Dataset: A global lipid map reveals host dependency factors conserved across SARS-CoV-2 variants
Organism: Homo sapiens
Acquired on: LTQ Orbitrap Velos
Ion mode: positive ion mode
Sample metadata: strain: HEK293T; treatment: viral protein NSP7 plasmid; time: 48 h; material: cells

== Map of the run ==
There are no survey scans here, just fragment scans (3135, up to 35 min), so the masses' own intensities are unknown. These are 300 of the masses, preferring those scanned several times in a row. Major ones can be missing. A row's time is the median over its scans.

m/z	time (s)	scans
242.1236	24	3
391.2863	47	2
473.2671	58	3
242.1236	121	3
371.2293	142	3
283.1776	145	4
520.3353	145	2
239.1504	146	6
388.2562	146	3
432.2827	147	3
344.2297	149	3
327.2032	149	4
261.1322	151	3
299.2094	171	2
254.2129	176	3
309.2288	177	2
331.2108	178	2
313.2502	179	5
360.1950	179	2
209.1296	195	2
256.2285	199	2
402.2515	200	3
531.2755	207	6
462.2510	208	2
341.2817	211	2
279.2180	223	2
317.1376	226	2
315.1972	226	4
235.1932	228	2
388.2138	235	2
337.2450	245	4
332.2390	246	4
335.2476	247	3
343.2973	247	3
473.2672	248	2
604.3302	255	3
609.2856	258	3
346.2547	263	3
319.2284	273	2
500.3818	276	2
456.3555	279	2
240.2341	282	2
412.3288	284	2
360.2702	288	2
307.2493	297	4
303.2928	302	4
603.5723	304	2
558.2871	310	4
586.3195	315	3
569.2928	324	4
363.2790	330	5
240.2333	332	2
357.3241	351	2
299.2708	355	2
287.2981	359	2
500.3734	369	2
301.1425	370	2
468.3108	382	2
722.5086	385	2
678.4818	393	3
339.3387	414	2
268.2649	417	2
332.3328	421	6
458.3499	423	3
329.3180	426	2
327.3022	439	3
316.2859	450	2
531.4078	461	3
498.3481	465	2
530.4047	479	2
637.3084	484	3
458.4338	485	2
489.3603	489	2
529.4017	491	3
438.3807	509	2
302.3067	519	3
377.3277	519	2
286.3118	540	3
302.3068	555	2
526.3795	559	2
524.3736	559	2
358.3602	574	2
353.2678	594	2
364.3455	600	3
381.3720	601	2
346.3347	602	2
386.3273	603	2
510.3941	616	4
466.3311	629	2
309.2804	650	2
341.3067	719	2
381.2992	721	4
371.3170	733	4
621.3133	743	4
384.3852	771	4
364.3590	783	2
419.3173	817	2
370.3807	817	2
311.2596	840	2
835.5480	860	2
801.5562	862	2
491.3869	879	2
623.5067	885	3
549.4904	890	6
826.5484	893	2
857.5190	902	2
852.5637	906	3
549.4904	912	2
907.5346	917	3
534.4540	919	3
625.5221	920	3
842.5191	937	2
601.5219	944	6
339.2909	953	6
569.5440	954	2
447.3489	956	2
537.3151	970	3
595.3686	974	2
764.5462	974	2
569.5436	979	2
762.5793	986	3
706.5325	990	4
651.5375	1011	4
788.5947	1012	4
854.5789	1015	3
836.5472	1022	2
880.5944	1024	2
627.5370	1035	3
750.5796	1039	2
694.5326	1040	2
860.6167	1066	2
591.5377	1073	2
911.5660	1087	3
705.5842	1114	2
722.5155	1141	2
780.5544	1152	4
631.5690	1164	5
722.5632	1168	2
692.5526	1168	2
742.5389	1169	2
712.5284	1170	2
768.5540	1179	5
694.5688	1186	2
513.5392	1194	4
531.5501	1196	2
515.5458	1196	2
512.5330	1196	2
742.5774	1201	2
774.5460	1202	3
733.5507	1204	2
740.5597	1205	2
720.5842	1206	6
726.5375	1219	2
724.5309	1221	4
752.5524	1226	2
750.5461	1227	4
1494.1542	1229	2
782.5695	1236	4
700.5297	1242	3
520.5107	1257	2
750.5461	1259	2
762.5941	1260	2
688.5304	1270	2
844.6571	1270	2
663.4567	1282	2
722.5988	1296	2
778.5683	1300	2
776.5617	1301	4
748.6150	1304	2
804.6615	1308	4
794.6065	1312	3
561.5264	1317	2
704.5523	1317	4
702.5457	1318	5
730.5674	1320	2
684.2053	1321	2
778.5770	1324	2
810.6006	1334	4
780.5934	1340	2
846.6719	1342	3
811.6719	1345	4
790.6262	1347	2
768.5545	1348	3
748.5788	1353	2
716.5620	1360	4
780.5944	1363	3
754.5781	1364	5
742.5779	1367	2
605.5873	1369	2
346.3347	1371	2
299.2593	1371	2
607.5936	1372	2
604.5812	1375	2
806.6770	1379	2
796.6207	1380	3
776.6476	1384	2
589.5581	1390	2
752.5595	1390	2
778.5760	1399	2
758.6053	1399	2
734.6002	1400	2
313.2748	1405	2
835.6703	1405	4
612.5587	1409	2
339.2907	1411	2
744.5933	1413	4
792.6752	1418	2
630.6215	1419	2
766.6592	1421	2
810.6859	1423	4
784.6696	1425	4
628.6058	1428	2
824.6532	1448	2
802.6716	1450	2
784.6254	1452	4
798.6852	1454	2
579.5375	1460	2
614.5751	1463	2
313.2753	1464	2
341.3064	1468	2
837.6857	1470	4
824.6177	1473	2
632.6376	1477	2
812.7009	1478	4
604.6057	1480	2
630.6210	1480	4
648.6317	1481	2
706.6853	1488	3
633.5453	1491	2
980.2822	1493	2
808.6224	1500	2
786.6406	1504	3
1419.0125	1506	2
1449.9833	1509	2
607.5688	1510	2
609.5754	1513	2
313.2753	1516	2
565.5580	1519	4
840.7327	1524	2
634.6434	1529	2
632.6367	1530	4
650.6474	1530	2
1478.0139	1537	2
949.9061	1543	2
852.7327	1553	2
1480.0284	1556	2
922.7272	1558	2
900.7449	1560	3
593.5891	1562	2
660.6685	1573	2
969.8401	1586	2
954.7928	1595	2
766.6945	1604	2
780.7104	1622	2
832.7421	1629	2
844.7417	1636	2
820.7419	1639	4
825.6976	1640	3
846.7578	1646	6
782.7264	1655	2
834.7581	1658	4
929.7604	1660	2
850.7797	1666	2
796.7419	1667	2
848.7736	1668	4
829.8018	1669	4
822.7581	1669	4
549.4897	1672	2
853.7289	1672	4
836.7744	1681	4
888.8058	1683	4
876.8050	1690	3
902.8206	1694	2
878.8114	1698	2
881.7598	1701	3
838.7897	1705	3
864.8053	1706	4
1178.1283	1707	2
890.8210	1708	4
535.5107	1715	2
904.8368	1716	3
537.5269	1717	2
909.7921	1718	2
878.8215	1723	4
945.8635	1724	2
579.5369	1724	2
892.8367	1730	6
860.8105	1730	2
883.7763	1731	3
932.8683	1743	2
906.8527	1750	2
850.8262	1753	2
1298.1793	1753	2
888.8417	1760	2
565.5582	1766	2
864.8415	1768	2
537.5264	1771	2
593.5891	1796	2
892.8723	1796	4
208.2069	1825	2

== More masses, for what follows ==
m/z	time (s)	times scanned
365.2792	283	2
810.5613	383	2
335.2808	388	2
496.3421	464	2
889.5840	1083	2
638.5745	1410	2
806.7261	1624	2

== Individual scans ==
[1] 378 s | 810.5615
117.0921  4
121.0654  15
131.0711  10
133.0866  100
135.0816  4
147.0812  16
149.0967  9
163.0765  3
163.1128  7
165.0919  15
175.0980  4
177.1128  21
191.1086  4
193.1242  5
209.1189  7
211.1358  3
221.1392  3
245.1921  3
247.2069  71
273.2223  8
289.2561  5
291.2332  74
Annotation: [M+NH4]+ of C41H76O14; a weak lead is CCCCCCCCCc1ccc(OCCOCCOCCOCCOCCOCCOCCOCCOCCOCCOCCOCCOCCO)cc1 or something close to it. (p = 0.53). Class: Phenol ethers.
Candidates for C41H76O14 [M+NH4]+, with the chance of each: CCCCCCCCCc1ccc(OCCOCCOCCOCCOCCOCCOCCOCCOCCOCCOCCOCCOCCO)cc1, p=0.38; CCC(C)CCC(CC)c1ccc(OCCOCCOCCOCCOCCOCCOCCOCCOCCOCCOCCOCCOCCO)cc1, p=0.06; CCCCCCC(C)(C)c1ccc(OCCOCCOCCOCCOCCOCCOCCOCCOCCOCCOCCOCCOCCO)cc1, p=0.05; CCCCCC(C)(CC)c1ccc(OCCOCCOCCOCCOCCOCCOCCOCCOCCOCCOCCOCCOCCO)cc1, p=0.04; none of these, p=0.47
Peak assignments: m/z 291.2332 C19H31O2+; m/z 273.2223 C19H29O+; m/z 247.2069 C17H27O+; m/z 209.1189 C12H17O3+; m/z 193.1242 C12H17O2+; m/z 191.1086 C12H15O2+; m/z 177.1128 C8H17O4+; m/z 165.0919 C10H13O2+; m/z 163.1128 C11H15O+; m/z 149.0967 C10H13O+; m/z 147.0812 C10H11O+; m/z 135.0816 C9H11O+; m/z 133.0866 C6H13O3+; m/z 131.0711 C6H11O3+; m/z 121.0654 C8H9O+

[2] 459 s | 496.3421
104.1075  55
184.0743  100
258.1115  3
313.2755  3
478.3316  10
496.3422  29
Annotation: Lipid: LPC 16:0 (C24H50NO7P, [M+H]+).
Peak assignments: m/z 496.3422 C24H51NO7P+ (precursor); m/z 478.3316 C24H49NO6P+; m/z 184.0743 C5H15NO4P+; m/z 104.1075 C5H14NO+

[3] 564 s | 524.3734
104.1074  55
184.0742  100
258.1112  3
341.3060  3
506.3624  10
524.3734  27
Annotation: Level 3: LPC 18:0 | C26H54NO7P | [M+H]+. The spectrum gives chain length, not branching or attachment site.
Peak assignments: m/z 524.3734 C26H55NO7P+ (precursor); m/z 506.3624 C26H53NO6P+; m/z 184.0742 C5H15NO4P+; m/z 104.1074 C5H14NO+

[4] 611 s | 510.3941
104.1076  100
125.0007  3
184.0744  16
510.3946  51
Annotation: Likely the lipid LPC O-18:0 (C26H56NO6P, [M+H]+). (p = 0.75).
Peak assignments: m/z 510.3946 C26H57NO6P+ (precursor); m/z 184.0744 C5H15NO4P+; m/z 104.1076 C5H14NO+

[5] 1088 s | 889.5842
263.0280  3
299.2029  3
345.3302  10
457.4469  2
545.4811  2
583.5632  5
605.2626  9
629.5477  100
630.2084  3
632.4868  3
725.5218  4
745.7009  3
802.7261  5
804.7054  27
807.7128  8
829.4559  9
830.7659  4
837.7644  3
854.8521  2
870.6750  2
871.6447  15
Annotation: Likely the lipid PI 38:3 (C47H85O13P, [M+H]+). (p = 0.75).
Peak assignments: m/z 725.5218 C41H73O10+

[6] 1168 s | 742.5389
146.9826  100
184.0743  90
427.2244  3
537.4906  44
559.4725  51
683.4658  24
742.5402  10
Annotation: Likely the lipid PC 31:0 (C39H78NO8P, [M+Na]+). (p = 0.82).
Peak assignments: m/z 742.5402 C39H78NNaO8P+ (precursor); m/z 683.4658 C36H69NaO8P+; m/z 559.4725 C34H64NaO4+; m/z 537.4906 C34H65O4+; m/z 146.9826 C2H5NaO4P+

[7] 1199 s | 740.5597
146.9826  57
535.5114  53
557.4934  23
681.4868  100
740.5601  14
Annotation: A weak lead: PC O-32:1, C40H80NO7P, [M+Na]+. (p = 0.55).
Peak assignments: m/z 740.5601 C40H80NNaO7P+ (precursor); m/z 681.4868 C37H71NaO7P+; m/z 557.4934 C35H66NaO3+; m/z 535.5114 C35H67O3+; m/z 146.9826 C2H5NaO4P+

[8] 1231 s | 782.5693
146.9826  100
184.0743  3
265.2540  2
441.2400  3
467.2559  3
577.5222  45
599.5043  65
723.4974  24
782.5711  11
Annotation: Lipid PC 34:1 (C42H82NO8P, [M+Na]+); chains and positions are not fixed. (p = 0.97).
Peak assignments: m/z 782.5711 C42H82NNaO8P+ (precursor); m/z 723.4974 C39H73NaO8P+; m/z 577.5222 C37H69O4+; m/z 146.9826 C2H5NaO4P+

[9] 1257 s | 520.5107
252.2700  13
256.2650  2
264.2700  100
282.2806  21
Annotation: [M+H-H2O]+ of Cer 18:1;O2/16:0, C34H67NO3 (rule-based lipid annotation).
Peak assignments: m/z 282.2806 C18H36NO+; m/z 264.2700 C18H34N+; m/z 252.2700 C17H34N+

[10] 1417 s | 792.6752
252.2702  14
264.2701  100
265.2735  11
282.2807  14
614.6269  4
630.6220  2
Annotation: Likely the lipid HexCer 42:2;O2 (C48H91NO8, [M+H-H2O]+). (p = 0.81).
Peak assignments: m/z 282.2807 C18H36NO+; m/z 264.2701 C18H34N+; m/z 252.2702 C17H34N+

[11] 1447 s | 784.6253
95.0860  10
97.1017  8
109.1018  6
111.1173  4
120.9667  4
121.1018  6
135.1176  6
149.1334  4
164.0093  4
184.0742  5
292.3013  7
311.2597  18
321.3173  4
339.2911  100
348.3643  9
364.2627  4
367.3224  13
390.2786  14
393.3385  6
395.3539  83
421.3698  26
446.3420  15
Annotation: Lipid PE O-40:3 (C45H86NO7P, [M+H]+); chains and positions are not fixed. (p = 0.99).
Peak assignments: m/z 446.3420 C24H49NO4P+; m/z 421.3698 C27H49O3+; m/z 395.3539 C25H47O3+; m/z 393.3385 C25H45O3+; m/z 390.2786 C20H41NO4P+; m/z 367.3224 C23H43O3+; m/z 364.2627 C18H39NO4P+; m/z 348.3643 C24H46N+; m/z 339.2911 C21H39O3+; m/z 311.2597 C19H35O3+; m/z 292.3013 C20H38N+; m/z 184.0742 C5H15NO4P+; m/z 135.1176 C10H15+; m/z 121.1018 C9H13+; m/z 111.1173 C8H15+; m/z 109.1018 C8H13+; m/z 97.1017 C7H13+; m/z 95.0860 C7H11+

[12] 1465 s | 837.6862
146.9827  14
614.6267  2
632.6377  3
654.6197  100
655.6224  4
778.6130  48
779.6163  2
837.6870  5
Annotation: Likely the lipid SM 42:1;O2 (C47H95N2O6P, [M+Na]+). (p = 0.83).
Peak assignments: m/z 837.6870 C47H95N2NaO6P+ (precursor); m/z 778.6130 C44H86NNaO6P+; m/z 146.9827 C2H5NaO4P+

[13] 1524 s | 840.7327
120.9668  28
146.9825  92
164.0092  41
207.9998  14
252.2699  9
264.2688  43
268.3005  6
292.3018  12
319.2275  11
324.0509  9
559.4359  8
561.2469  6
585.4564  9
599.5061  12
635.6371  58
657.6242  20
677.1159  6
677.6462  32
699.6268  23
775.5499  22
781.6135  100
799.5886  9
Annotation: [M+H]+ of HexCer 18:1;O2/26:0, C50H97NO8 (rule-based lipid annotation).
Peak assignments: m/z 677.6462 C44H85O4+; m/z 635.6371 C42H83O3+; m/z 319.2275 C20H31O3+; m/z 292.3018 C20H38N+; m/z 268.3005 C18H38N+; m/z 252.2699 C17H34N+

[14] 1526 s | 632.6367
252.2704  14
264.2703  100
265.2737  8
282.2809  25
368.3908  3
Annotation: Cer 18:1;O2/24:0, C42H83NO3, [M+H-H2O]+; ceramide by its class-specific fragments.
Peak assignments: m/z 282.2809 C18H36NO+; m/z 264.2703 C18H34N+; m/z 252.2704 C17H34N+

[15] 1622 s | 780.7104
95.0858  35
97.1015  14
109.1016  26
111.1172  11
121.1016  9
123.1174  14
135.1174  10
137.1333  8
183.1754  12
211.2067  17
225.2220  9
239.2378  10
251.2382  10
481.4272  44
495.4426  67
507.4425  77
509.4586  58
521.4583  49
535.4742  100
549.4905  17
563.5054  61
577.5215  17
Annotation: Lipid: TG 45:1 (C48H90O6, [M+NH4]+).
Peak assignments: m/z 577.5215 C37H69O4+; m/z 563.5054 C36H67O4+; m/z 549.4905 C35H65O4+; m/z 535.4742 C34H63O4+; m/z 521.4583 C33H61O4+; m/z 509.4586 C32H61O4+; m/z 507.4425 C32H59O4+; m/z 495.4426 C31H59O4+; m/z 481.4272 C30H57O4+; m/z 251.2382 C17H31O+; m/z 239.2378 C16H31O+; m/z 225.2220 C15H29O+; m/z 211.2067 C14H27O+; m/z 183.1754 C12H23O+; m/z 137.1333 C10H17+; m/z 135.1174 C10H15+; m/z 123.1174 C9H15+; m/z 121.1016 C9H13+; m/z 111.1172 C8H15+; m/z 109.1016 C8H13+; m/z 97.1015 C7H13+; m/z 95.0858 C7H11+

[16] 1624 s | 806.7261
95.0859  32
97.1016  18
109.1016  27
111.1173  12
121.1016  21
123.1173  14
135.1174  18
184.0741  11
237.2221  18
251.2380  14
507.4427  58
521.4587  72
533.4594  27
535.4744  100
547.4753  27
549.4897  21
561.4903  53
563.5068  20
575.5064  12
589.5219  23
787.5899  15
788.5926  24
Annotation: Lipid: TG 47:2 (C50H92O6, [M+NH4]+).
Peak assignments: m/z 589.5219 C38H69O4+; m/z 575.5064 C37H67O4+; m/z 563.5068 C36H67O4+; m/z 561.4903 C36H65O4+; m/z 549.4897 C35H65O4+; m/z 547.4753 C35H63O4+; m/z 535.4744 C34H63O4+; m/z 533.4594 C34H61O4+; m/z 521.4587 C33H61O4+; m/z 507.4427 C32H59O4+; m/z 251.2380 C17H31O+; m/z 237.2221 C16H29O+; m/z 135.1174 C10H15+; m/z 123.1173 C9H15+; m/z 121.1016 C9H13+; m/z 111.1173 C8H15+; m/z 109.1016 C8H13+; m/z 97.1016 C7H13+; m/z 95.0859 C7H11+

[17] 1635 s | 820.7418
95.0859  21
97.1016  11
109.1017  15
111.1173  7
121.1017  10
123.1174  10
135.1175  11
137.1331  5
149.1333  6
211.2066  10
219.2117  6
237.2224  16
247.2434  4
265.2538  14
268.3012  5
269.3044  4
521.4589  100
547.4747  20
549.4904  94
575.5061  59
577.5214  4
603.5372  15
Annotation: Level 3: TG 48:2 | C51H94O6 | [M+NH4]+. Sum composition; the individual chains are not resolved.
Peak assignments: m/z 603.5372 C39H71O4+; m/z 575.5061 C37H67O4+; m/z 549.4904 C35H65O4+; m/z 547.4747 C35H63O4+; m/z 521.4589 C33H61O4+; m/z 268.3012 C18H38N+; m/z 265.2538 C18H33O+; m/z 237.2224 C16H29O+; m/z 219.2117 C16H27+; m/z 211.2066 C14H27O+; m/z 149.1333 C11H17+; m/z 137.1331 C10H17+; m/z 135.1175 C10H15+; m/z 123.1174 C9H15+; m/z 121.1017 C9H13+; m/z 111.1173 C8H15+; m/z 109.1017 C8H13+; m/z 97.1016 C7H13+; m/z 95.0859 C7H11+

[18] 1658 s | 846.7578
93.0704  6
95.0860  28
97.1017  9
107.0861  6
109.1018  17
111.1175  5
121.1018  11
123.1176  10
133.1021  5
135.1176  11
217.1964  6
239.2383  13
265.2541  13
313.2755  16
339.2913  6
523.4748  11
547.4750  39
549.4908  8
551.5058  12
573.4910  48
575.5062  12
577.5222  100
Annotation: Lipid: TG 50:3 (C53H96O6, [M+NH4]+).
Peak assignments: m/z 577.5222 C37H69O4+; m/z 575.5062 C37H67O4+; m/z 573.4910 C37H65O4+; m/z 551.5058 C35H67O4+; m/z 549.4908 C35H65O4+; m/z 547.4750 C35H63O4+; m/z 523.4748 C33H63O4+; m/z 339.2913 C21H39O3+; m/z 313.2755 C19H37O3+; m/z 265.2541 C18H33O+; m/z 239.2383 C16H31O+; m/z 217.1964 C16H25+; m/z 135.1176 C10H15+; m/z 133.1021 C10H13+; m/z 123.1176 C9H15+; m/z 121.1018 C9H13+; m/z 111.1175 C8H15+; m/z 109.1018 C8H13+; m/z 107.0861 C8H11+; m/z 97.1017 C7H13+; m/z 95.0860 C7H11+; m/z 93.0704 C7H9+

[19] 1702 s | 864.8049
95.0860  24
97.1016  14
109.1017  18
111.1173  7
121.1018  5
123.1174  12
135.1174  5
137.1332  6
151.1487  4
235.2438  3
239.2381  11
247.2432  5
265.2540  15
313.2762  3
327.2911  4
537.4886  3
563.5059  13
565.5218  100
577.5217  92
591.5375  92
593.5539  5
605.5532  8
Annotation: Level 3: TG 51:1 | C54H102O6 | [M+NH4]+.
Peak assignments: m/z 605.5532 C39H73O4+; m/z 593.5539 C38H73O4+; m/z 591.5375 C38H71O4+; m/z 577.5217 C37H69O4+; m/z 565.5218 C36H69O4+; m/z 563.5059 C36H67O4+; m/z 265.2540 C18H33O+; m/z 247.2432 C18H31+; m/z 239.2381 C16H31O+; m/z 151.1487 C11H19+; m/z 137.1332 C10H17+; m/z 135.1174 C10H15+; m/z 123.1174 C9H15+; m/z 121.1018 C9H13+; m/z 111.1173 C8H15+; m/z 109.1017 C8H13+; m/z 97.1016 C7H13+; m/z 95.0860 C7H11+

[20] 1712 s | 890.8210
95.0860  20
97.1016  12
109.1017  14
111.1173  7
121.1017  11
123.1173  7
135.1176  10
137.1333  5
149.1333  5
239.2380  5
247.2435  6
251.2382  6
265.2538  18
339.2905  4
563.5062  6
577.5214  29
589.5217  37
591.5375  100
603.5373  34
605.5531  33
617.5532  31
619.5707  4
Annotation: Lipid: TG 53:2 (C56H104O6, [M+NH4]+).
Peak assignments: m/z 617.5532 C40H73O4+; m/z 605.5531 C39H73O4+; m/z 603.5373 C39H71O4+; m/z 591.5375 C38H71O4+; m/z 589.5217 C38H69O4+; m/z 577.5214 C37H69O4+; m/z 563.5062 C36H67O4+; m/z 339.2905 C21H39O3+; m/z 265.2538 C18H33O+; m/z 251.2382 C17H31O+; m/z 247.2435 C18H31+; m/z 239.2380 C16H31O+; m/z 149.1333 C11H17+; m/z 137.1333 C10H17+; m/z 135.1176 C10H15+; m/z 123.1173 C9H15+; m/z 121.1017 C9H13+; m/z 111.1173 C8H15+; m/z 109.1017 C8H13+; m/z 97.1016 C7H13+; m/z 95.0860 C7H11+

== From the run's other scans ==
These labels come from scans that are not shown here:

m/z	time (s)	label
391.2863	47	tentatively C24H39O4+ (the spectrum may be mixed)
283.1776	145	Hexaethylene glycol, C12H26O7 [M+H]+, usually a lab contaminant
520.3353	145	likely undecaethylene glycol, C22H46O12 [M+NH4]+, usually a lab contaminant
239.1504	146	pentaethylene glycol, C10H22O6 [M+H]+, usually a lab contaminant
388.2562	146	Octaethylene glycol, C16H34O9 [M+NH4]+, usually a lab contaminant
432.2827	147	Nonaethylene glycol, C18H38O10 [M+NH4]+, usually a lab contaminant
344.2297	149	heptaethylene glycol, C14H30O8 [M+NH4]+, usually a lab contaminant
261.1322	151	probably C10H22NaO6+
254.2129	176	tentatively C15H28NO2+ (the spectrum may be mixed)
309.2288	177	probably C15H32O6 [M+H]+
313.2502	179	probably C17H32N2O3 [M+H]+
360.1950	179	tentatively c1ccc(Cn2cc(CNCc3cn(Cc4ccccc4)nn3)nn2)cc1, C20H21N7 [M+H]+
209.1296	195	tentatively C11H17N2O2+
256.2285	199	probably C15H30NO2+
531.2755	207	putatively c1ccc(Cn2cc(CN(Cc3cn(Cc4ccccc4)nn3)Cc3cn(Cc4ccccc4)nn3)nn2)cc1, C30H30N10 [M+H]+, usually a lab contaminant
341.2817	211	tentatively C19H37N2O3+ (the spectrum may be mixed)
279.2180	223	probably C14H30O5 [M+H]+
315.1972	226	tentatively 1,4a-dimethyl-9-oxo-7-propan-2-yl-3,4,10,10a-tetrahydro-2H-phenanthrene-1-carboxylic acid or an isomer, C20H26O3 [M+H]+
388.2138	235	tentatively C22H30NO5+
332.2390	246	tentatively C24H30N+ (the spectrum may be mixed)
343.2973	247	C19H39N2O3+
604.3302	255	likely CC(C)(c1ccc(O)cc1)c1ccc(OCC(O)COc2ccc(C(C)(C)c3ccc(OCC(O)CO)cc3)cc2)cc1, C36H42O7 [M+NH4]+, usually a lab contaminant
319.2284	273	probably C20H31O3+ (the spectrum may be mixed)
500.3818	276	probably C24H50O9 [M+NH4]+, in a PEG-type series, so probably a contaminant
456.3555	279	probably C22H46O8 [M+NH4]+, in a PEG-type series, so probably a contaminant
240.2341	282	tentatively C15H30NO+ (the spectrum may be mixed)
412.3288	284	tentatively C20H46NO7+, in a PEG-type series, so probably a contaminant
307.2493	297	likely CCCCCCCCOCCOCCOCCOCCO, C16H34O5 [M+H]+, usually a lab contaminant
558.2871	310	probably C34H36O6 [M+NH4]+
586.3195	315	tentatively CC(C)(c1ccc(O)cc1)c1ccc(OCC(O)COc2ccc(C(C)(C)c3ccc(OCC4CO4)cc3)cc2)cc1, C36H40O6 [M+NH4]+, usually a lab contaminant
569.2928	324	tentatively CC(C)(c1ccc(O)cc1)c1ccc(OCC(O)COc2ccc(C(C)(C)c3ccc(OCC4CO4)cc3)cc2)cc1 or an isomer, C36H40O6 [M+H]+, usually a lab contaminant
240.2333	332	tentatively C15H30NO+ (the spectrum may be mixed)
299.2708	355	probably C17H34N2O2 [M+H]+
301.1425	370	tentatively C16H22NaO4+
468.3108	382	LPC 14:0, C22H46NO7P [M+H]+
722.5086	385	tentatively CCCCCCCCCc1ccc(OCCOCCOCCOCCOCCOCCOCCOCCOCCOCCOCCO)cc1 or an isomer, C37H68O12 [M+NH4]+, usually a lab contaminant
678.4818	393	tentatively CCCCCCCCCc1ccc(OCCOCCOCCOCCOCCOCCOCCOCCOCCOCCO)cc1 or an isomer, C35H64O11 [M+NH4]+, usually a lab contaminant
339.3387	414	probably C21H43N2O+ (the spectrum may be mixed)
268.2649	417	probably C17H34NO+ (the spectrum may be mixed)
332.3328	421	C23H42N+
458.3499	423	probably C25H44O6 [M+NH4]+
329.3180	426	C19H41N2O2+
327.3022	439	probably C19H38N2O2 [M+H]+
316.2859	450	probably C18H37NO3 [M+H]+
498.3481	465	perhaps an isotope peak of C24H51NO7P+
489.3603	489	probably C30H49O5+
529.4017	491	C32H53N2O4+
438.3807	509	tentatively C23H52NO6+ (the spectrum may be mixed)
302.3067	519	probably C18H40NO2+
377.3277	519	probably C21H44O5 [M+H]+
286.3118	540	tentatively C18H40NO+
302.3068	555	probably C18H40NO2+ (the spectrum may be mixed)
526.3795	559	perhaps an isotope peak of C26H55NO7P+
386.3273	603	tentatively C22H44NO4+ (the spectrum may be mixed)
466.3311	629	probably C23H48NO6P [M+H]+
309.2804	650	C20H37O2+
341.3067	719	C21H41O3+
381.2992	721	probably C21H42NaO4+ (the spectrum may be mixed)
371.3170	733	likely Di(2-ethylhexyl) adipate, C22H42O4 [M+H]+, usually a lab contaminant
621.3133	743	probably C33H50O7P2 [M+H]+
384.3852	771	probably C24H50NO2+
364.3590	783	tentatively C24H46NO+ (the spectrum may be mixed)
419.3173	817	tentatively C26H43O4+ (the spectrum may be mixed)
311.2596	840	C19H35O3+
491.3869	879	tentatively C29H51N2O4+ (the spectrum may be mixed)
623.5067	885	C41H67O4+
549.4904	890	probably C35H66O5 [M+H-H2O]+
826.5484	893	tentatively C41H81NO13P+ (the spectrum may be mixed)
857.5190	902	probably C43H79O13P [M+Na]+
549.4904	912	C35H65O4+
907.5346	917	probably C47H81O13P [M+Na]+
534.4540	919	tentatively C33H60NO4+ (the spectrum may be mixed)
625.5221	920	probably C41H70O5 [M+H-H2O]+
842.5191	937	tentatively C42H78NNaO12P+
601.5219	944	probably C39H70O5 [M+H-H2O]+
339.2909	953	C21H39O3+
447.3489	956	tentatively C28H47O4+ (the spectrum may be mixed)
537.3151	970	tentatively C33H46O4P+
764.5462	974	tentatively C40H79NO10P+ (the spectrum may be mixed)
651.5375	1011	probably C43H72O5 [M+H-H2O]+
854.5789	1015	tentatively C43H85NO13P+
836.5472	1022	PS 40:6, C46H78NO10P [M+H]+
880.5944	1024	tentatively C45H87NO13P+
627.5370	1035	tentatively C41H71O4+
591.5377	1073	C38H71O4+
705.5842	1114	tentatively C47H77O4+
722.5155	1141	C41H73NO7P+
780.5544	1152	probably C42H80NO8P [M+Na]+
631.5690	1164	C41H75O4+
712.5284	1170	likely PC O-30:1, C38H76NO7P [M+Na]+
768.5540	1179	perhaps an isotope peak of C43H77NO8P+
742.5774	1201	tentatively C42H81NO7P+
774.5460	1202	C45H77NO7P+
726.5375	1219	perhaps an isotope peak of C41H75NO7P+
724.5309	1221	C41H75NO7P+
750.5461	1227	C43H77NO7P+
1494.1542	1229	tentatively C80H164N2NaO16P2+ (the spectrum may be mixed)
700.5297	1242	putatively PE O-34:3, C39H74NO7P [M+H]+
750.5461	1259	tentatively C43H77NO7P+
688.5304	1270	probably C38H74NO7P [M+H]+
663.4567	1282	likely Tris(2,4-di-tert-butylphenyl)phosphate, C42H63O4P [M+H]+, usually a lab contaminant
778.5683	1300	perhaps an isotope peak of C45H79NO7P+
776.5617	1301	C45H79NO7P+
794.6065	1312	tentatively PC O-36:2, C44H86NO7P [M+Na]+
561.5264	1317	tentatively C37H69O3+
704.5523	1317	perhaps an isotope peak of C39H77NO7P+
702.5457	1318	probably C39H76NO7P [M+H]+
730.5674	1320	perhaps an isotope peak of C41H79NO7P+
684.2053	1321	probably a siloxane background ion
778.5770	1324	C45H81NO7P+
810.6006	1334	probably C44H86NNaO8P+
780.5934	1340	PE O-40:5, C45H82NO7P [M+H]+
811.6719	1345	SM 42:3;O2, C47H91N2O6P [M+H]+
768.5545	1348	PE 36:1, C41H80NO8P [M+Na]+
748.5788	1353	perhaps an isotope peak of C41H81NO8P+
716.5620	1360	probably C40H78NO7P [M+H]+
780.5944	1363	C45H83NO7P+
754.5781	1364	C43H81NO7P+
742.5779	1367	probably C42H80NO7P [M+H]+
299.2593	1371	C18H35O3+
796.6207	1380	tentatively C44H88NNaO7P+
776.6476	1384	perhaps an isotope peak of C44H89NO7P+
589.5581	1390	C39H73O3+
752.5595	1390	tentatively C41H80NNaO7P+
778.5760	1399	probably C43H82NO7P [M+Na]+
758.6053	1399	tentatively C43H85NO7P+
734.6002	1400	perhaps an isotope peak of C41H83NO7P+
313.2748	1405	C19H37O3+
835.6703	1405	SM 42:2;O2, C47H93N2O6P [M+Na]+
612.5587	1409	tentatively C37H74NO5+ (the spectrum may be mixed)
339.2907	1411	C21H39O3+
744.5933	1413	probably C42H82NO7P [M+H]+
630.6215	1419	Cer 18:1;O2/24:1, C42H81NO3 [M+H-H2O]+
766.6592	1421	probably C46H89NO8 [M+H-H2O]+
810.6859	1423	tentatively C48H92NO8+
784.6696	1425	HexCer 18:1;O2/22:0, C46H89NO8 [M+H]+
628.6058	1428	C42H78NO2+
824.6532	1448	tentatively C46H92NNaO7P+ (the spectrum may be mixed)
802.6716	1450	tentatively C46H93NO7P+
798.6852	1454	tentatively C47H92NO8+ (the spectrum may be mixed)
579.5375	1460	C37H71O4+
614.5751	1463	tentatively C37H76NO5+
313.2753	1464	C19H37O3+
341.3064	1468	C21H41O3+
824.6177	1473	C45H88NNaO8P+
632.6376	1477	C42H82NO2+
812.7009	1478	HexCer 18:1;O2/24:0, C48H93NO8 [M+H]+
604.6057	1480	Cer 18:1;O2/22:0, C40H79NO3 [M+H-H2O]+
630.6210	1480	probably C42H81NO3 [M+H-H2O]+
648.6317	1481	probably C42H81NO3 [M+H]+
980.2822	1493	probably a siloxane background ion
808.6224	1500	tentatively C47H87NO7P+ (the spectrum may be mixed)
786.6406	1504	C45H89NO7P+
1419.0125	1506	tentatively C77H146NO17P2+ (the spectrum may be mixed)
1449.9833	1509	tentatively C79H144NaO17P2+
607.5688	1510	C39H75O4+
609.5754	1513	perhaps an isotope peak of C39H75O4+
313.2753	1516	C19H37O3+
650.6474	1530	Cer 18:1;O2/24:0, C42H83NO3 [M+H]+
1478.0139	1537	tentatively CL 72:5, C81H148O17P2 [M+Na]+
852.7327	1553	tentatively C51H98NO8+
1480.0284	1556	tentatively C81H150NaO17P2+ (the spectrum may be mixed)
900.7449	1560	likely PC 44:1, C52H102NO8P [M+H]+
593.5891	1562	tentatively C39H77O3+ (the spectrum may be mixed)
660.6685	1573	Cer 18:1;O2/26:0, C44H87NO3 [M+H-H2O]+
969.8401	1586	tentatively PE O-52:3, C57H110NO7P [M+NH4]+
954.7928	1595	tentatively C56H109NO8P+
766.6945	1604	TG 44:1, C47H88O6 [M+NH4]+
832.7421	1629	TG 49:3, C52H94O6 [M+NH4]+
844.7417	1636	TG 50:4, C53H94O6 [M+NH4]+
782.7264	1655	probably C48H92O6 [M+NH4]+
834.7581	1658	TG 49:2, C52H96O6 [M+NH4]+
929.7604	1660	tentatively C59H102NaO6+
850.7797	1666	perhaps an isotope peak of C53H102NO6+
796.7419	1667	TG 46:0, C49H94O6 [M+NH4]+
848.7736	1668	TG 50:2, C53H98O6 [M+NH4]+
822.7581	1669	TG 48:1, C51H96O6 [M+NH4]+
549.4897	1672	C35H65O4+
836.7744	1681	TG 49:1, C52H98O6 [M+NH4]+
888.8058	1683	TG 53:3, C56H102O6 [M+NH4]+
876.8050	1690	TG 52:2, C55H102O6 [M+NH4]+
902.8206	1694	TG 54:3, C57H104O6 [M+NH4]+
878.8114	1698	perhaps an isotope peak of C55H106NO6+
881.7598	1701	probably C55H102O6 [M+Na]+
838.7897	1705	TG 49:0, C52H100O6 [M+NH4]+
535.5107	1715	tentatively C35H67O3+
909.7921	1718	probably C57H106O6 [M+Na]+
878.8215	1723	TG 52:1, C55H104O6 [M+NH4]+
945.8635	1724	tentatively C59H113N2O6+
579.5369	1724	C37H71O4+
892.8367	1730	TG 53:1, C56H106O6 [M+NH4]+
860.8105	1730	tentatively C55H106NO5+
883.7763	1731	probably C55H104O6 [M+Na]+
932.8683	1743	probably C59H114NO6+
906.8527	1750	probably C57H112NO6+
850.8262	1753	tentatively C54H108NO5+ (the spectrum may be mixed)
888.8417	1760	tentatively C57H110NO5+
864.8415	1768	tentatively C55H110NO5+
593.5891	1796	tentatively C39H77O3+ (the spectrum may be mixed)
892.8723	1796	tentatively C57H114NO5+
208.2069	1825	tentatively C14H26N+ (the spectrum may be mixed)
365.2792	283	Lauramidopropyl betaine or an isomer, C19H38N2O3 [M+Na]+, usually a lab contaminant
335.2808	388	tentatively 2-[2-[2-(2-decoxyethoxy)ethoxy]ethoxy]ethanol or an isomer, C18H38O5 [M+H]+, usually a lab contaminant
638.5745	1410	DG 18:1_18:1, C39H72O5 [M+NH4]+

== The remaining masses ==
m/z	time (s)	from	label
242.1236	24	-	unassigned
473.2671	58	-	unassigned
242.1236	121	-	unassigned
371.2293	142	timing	probably [M+H]+ of the molecule that gives 388.2562 (Octaethylene glycol), usually a lab contaminant
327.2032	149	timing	probably [M+H]+ of the molecule that gives 344.2297 (heptaethylene glycol), usually a lab contaminant
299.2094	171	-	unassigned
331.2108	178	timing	probably [M+Na]+ of the molecule that gives 309.2288 (C15H32O6)
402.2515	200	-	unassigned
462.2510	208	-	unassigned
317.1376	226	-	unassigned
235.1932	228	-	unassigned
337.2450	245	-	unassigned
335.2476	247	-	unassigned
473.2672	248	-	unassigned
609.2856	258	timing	probably [M+Na]+ of the molecule that gives 604.3302 (C36H42O7), usually a lab contaminant
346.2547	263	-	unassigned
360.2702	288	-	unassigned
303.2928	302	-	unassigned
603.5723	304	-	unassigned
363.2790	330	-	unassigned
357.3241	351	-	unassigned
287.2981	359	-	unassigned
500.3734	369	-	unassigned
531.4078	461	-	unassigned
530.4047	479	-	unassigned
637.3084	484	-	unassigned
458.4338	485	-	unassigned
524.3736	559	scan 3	LPC 18:0, C26H54NO7P [M+H]+
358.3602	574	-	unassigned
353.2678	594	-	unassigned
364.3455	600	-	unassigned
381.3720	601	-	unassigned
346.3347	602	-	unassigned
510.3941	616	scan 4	likely LPC O-18:0, C26H56NO6P [M+H]+
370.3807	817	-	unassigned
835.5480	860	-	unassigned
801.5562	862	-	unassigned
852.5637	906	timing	probably [M+NH4]+ of the molecule that gives 857.5190 (C43H79O13P)
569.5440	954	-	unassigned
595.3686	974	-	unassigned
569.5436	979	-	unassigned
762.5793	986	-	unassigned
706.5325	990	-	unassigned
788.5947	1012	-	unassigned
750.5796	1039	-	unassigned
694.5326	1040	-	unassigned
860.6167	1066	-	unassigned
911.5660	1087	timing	probably [M+Na]+ of the molecule that gives 889.5840 (likely PI 38:3)
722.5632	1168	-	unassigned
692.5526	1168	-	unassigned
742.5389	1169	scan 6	likely PC 31:0, C39H78NO8P [M+Na]+
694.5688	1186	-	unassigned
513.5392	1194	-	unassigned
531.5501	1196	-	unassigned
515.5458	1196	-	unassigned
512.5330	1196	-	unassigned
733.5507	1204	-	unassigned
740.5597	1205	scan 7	tentatively PC O-32:1, C40H80NO7P [M+Na]+
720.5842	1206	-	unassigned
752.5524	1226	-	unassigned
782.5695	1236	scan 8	PC 34:1, C42H82NO8P [M+Na]+
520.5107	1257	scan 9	Cer 18:1;O2/16:0, C34H67NO3 [M+H-H2O]+
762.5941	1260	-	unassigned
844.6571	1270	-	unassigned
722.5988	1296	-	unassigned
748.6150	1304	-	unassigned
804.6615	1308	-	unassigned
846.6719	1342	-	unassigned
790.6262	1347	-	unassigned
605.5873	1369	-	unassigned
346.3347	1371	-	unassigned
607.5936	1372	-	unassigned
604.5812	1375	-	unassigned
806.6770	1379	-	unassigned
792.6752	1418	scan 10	likely HexCer 42:2;O2, C48H91NO8 [M+H-H2O]+
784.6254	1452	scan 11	PE O-40:3, C45H86NO7P [M+H]+
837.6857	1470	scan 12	likely SM 42:1;O2, C47H95N2O6P [M+Na]+
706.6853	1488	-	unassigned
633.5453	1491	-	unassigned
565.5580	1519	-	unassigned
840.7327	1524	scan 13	HexCer 18:1;O2/26:0, C50H97NO8 [M+H]+
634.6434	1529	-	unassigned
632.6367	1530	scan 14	Cer 18:1;O2/24:0, C42H83NO3 [M+H-H2O]+
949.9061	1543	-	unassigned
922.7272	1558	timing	probably [M+Na]+ of the molecule that gives 900.7449 (likely PC 44:1)
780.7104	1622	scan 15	TG 45:1, C48H90O6 [M+NH4]+
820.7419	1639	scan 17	TG 48:2, C51H94O6 [M+NH4]+
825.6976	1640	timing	probably [M+Na]+ of the molecule that gives 820.7419 (TG 48:2)
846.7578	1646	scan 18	TG 50:3, C53H96O6 [M+NH4]+
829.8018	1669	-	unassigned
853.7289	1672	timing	probably [M+Na]+ of the molecule that gives 848.7736 (TG 50:2)
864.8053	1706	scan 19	TG 51:1, C54H102O6 [M+NH4]+
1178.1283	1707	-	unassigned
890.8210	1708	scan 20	TG 53:2, C56H104O6 [M+NH4]+
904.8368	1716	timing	probably [M+NH4]+ of the molecule that gives 909.7921 (C57H106O6)
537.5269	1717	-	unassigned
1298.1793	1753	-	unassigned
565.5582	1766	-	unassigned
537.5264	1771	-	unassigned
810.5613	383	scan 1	tentatively CCCCCCCCCc1ccc(OCCOCCOCCOCCOCCOCCOCCOCCOCCOCCOCCOCCOCCO)cc1 or an isomer, C41H76O14 [M+NH4]+, usually a lab contaminant
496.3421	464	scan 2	LPC 16:0, C24H50NO7P [M+H]+
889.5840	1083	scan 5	likely PI 38:3, C47H85O13P [M+H]+
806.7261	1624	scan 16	TG 47:2, C50H92O6 [M+NH4]+

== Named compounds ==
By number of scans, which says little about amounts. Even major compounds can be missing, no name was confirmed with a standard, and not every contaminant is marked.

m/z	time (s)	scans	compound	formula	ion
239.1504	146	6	pentaethylene glycol, usually a lab contaminant	C10H22O6	[M+H]+
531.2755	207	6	putatively c1ccc(Cn2cc(CN(Cc3cn(Cc4ccccc4)nn3)Cc3cn(Cc4ccccc4)nn3)nn2)cc1, usually a lab contaminant	C30H30N10	[M+H]+
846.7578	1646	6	TG 50:3	C53H96O6	[M+NH4]+
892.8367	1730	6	TG 53:1	C56H106O6	[M+NH4]+
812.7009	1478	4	HexCer 18:1;O2/24:0	C48H93NO8	[M+H]+
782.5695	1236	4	PC 34:1	C42H82NO8P	[M+Na]+
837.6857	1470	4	likely SM 42:1;O2	C47H95N2O6P	[M+Na]+
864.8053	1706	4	TG 51:1	C54H102O6	[M+NH4]+
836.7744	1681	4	TG 49:1	C52H98O6	[M+NH4]+
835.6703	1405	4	SM 42:2;O2	C47H93N2O6P	[M+Na]+
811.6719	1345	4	SM 42:3;O2	C47H91N2O6P	[M+H]+
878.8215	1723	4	TG 52:1	C55H104O6	[M+NH4]+
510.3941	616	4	likely LPC O-18:0	C26H56NO6P	[M+H]+
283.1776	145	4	Hexaethylene glycol, usually a lab contaminant	C12H26O7	[M+H]+
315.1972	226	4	tentatively 1,4a-dimethyl-9-oxo-7-propan-2-yl-3,4,10,10a-tetrahydro-2H-phenanthrene-1-carboxylic acid or an isomer	C20H26O3	[M+H]+
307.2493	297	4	likely CCCCCCCCOCCOCCOCCOCCO, usually a lab contaminant	C16H34O5	[M+H]+
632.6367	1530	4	Cer 18:1;O2/24:0	C42H83NO3	[M+H-H2O]+
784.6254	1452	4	PE O-40:3	C45H86NO7P	[M+H]+
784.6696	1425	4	HexCer 18:1;O2/22:0	C46H89NO8	[M+H]+
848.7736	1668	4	TG 50:2	C53H98O6	[M+NH4]+
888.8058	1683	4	TG 53:3	C56H102O6	[M+NH4]+
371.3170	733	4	likely Di(2-ethylhexyl) adipate, usually a lab contaminant	C22H42O4	[M+H]+
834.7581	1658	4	TG 49:2	C52H96O6	[M+NH4]+
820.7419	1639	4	TG 48:2	C51H94O6	[M+NH4]+
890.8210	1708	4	TG 53:2	C56H104O6	[M+NH4]+
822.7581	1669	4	TG 48:1	C51H96O6	[M+NH4]+
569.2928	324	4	tentatively CC(C)(c1ccc(O)cc1)c1ccc(OCC(O)COc2ccc(C(C)(C)c3ccc(OCC4CO4)cc3)cc2)cc1 or an isomer, usually a lab contaminant	C36H40O6	[M+H]+
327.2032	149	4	heptaethylene glycol, usually a lab contaminant	C14H30O8	probably [M+H]+
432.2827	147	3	Nonaethylene glycol, usually a lab contaminant	C18H38O10	[M+NH4]+
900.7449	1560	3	likely PC 44:1	C52H102NO8P	[M+H]+
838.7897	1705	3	TG 49:0	C52H100O6	[M+NH4]+
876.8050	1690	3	TG 52:2	C55H102O6	[M+NH4]+
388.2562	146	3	Octaethylene glycol, usually a lab contaminant	C16H34O9	[M+NH4]+
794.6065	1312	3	tentatively PC O-36:2	C44H86NO7P	[M+Na]+
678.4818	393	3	tentatively CCCCCCCCCc1ccc(OCCOCCOCCOCCOCCOCCOCCOCCOCCOCCO)cc1 or an isomer, usually a lab contaminant	C35H64O11	[M+NH4]+
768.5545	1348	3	PE 36:1	C41H80NO8P	[M+Na]+
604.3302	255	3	likely CC(C)(c1ccc(O)cc1)c1ccc(OCC(O)COc2ccc(C(C)(C)c3ccc(OCC(O)CO)cc3)cc2)cc1, usually a lab contaminant	C36H42O7	[M+NH4]+
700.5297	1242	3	putatively PE O-34:3	C39H74NO7P	[M+H]+
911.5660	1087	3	likely PI 38:3	C47H85O13P	probably [M+Na]+
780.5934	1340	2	PE O-40:5	C45H82NO7P	[M+H]+
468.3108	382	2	LPC 14:0	C22H46NO7P	[M+H]+
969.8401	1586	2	tentatively PE O-52:3	C57H110NO7P	[M+NH4]+
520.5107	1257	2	Cer 18:1;O2/16:0	C34H67NO3	[M+H-H2O]+
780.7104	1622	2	TG 45:1	C48H90O6	[M+NH4]+
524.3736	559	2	LPC 18:0	C26H54NO7P	[M+H]+
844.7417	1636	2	TG 50:4	C53H94O6	[M+NH4]+
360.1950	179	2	tentatively c1ccc(Cn2cc(CNCc3cn(Cc4ccccc4)nn3)nn2)cc1	C20H21N7	[M+H]+
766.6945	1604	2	TG 44:1	C47H88O6	[M+NH4]+
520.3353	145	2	likely undecaethylene glycol, usually a lab contaminant	C22H46O12	[M+NH4]+
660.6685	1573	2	Cer 18:1;O2/26:0	C44H87NO3	[M+H-H2O]+
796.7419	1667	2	TG 46:0	C49H94O6	[M+NH4]+
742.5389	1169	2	likely PC 31:0	C39H78NO8P	[M+Na]+
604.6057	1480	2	Cer 18:1;O2/22:0	C40H79NO3	[M+H-H2O]+
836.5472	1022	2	PS 40:6	C46H78NO10P	[M+H]+
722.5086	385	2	tentatively CCCCCCCCCc1ccc(OCCOCCOCCOCCOCCOCCOCCOCCOCCOCCOCCO)cc1 or an isomer, usually a lab contaminant	C37H68O12	[M+NH4]+
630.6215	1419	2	Cer 18:1;O2/24:1	C42H81NO3	[M+H-H2O]+
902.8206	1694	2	TG 54:3	C57H104O6	[M+NH4]+
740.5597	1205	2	tentatively PC O-32:1	C40H80NO7P	[M+Na]+
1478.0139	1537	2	tentatively CL 72:5	C81H148O17P2	[M+Na]+
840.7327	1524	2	HexCer 18:1;O2/26:0	C50H97NO8	[M+H]+
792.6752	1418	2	likely HexCer 42:2;O2	C48H91NO8	[M+H-H2O]+
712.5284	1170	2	likely PC O-30:1	C38H76NO7P	[M+Na]+
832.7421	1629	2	TG 49:3	C52H94O6	[M+NH4]+
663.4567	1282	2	likely Tris(2,4-di-tert-butylphenyl)phosphate, usually a lab contaminant	C42H63O4P	[M+H]+
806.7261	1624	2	TG 47:2	C50H92O6	[M+NH4]+
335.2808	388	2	tentatively 2-[2-[2-(2-decoxyethoxy)ethoxy]ethoxy]ethanol or an isomer, usually a lab contaminant	C18H38O5	[M+H]+
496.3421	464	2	LPC 16:0	C24H50NO7P	[M+H]+
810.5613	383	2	tentatively CCCCCCCCCc1ccc(OCCOCCOCCOCCOCCOCCOCCOCCOCCOCCOCCOCCOCCO)cc1 or an isomer, usually a lab contaminant	C41H76O14	[M+NH4]+
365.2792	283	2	Lauramidopropyl betaine or an isomer, usually a lab contaminant	C19H38N2O3	[M+Na]+
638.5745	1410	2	DG 18:1_18:1	C39H72O5	[M+NH4]+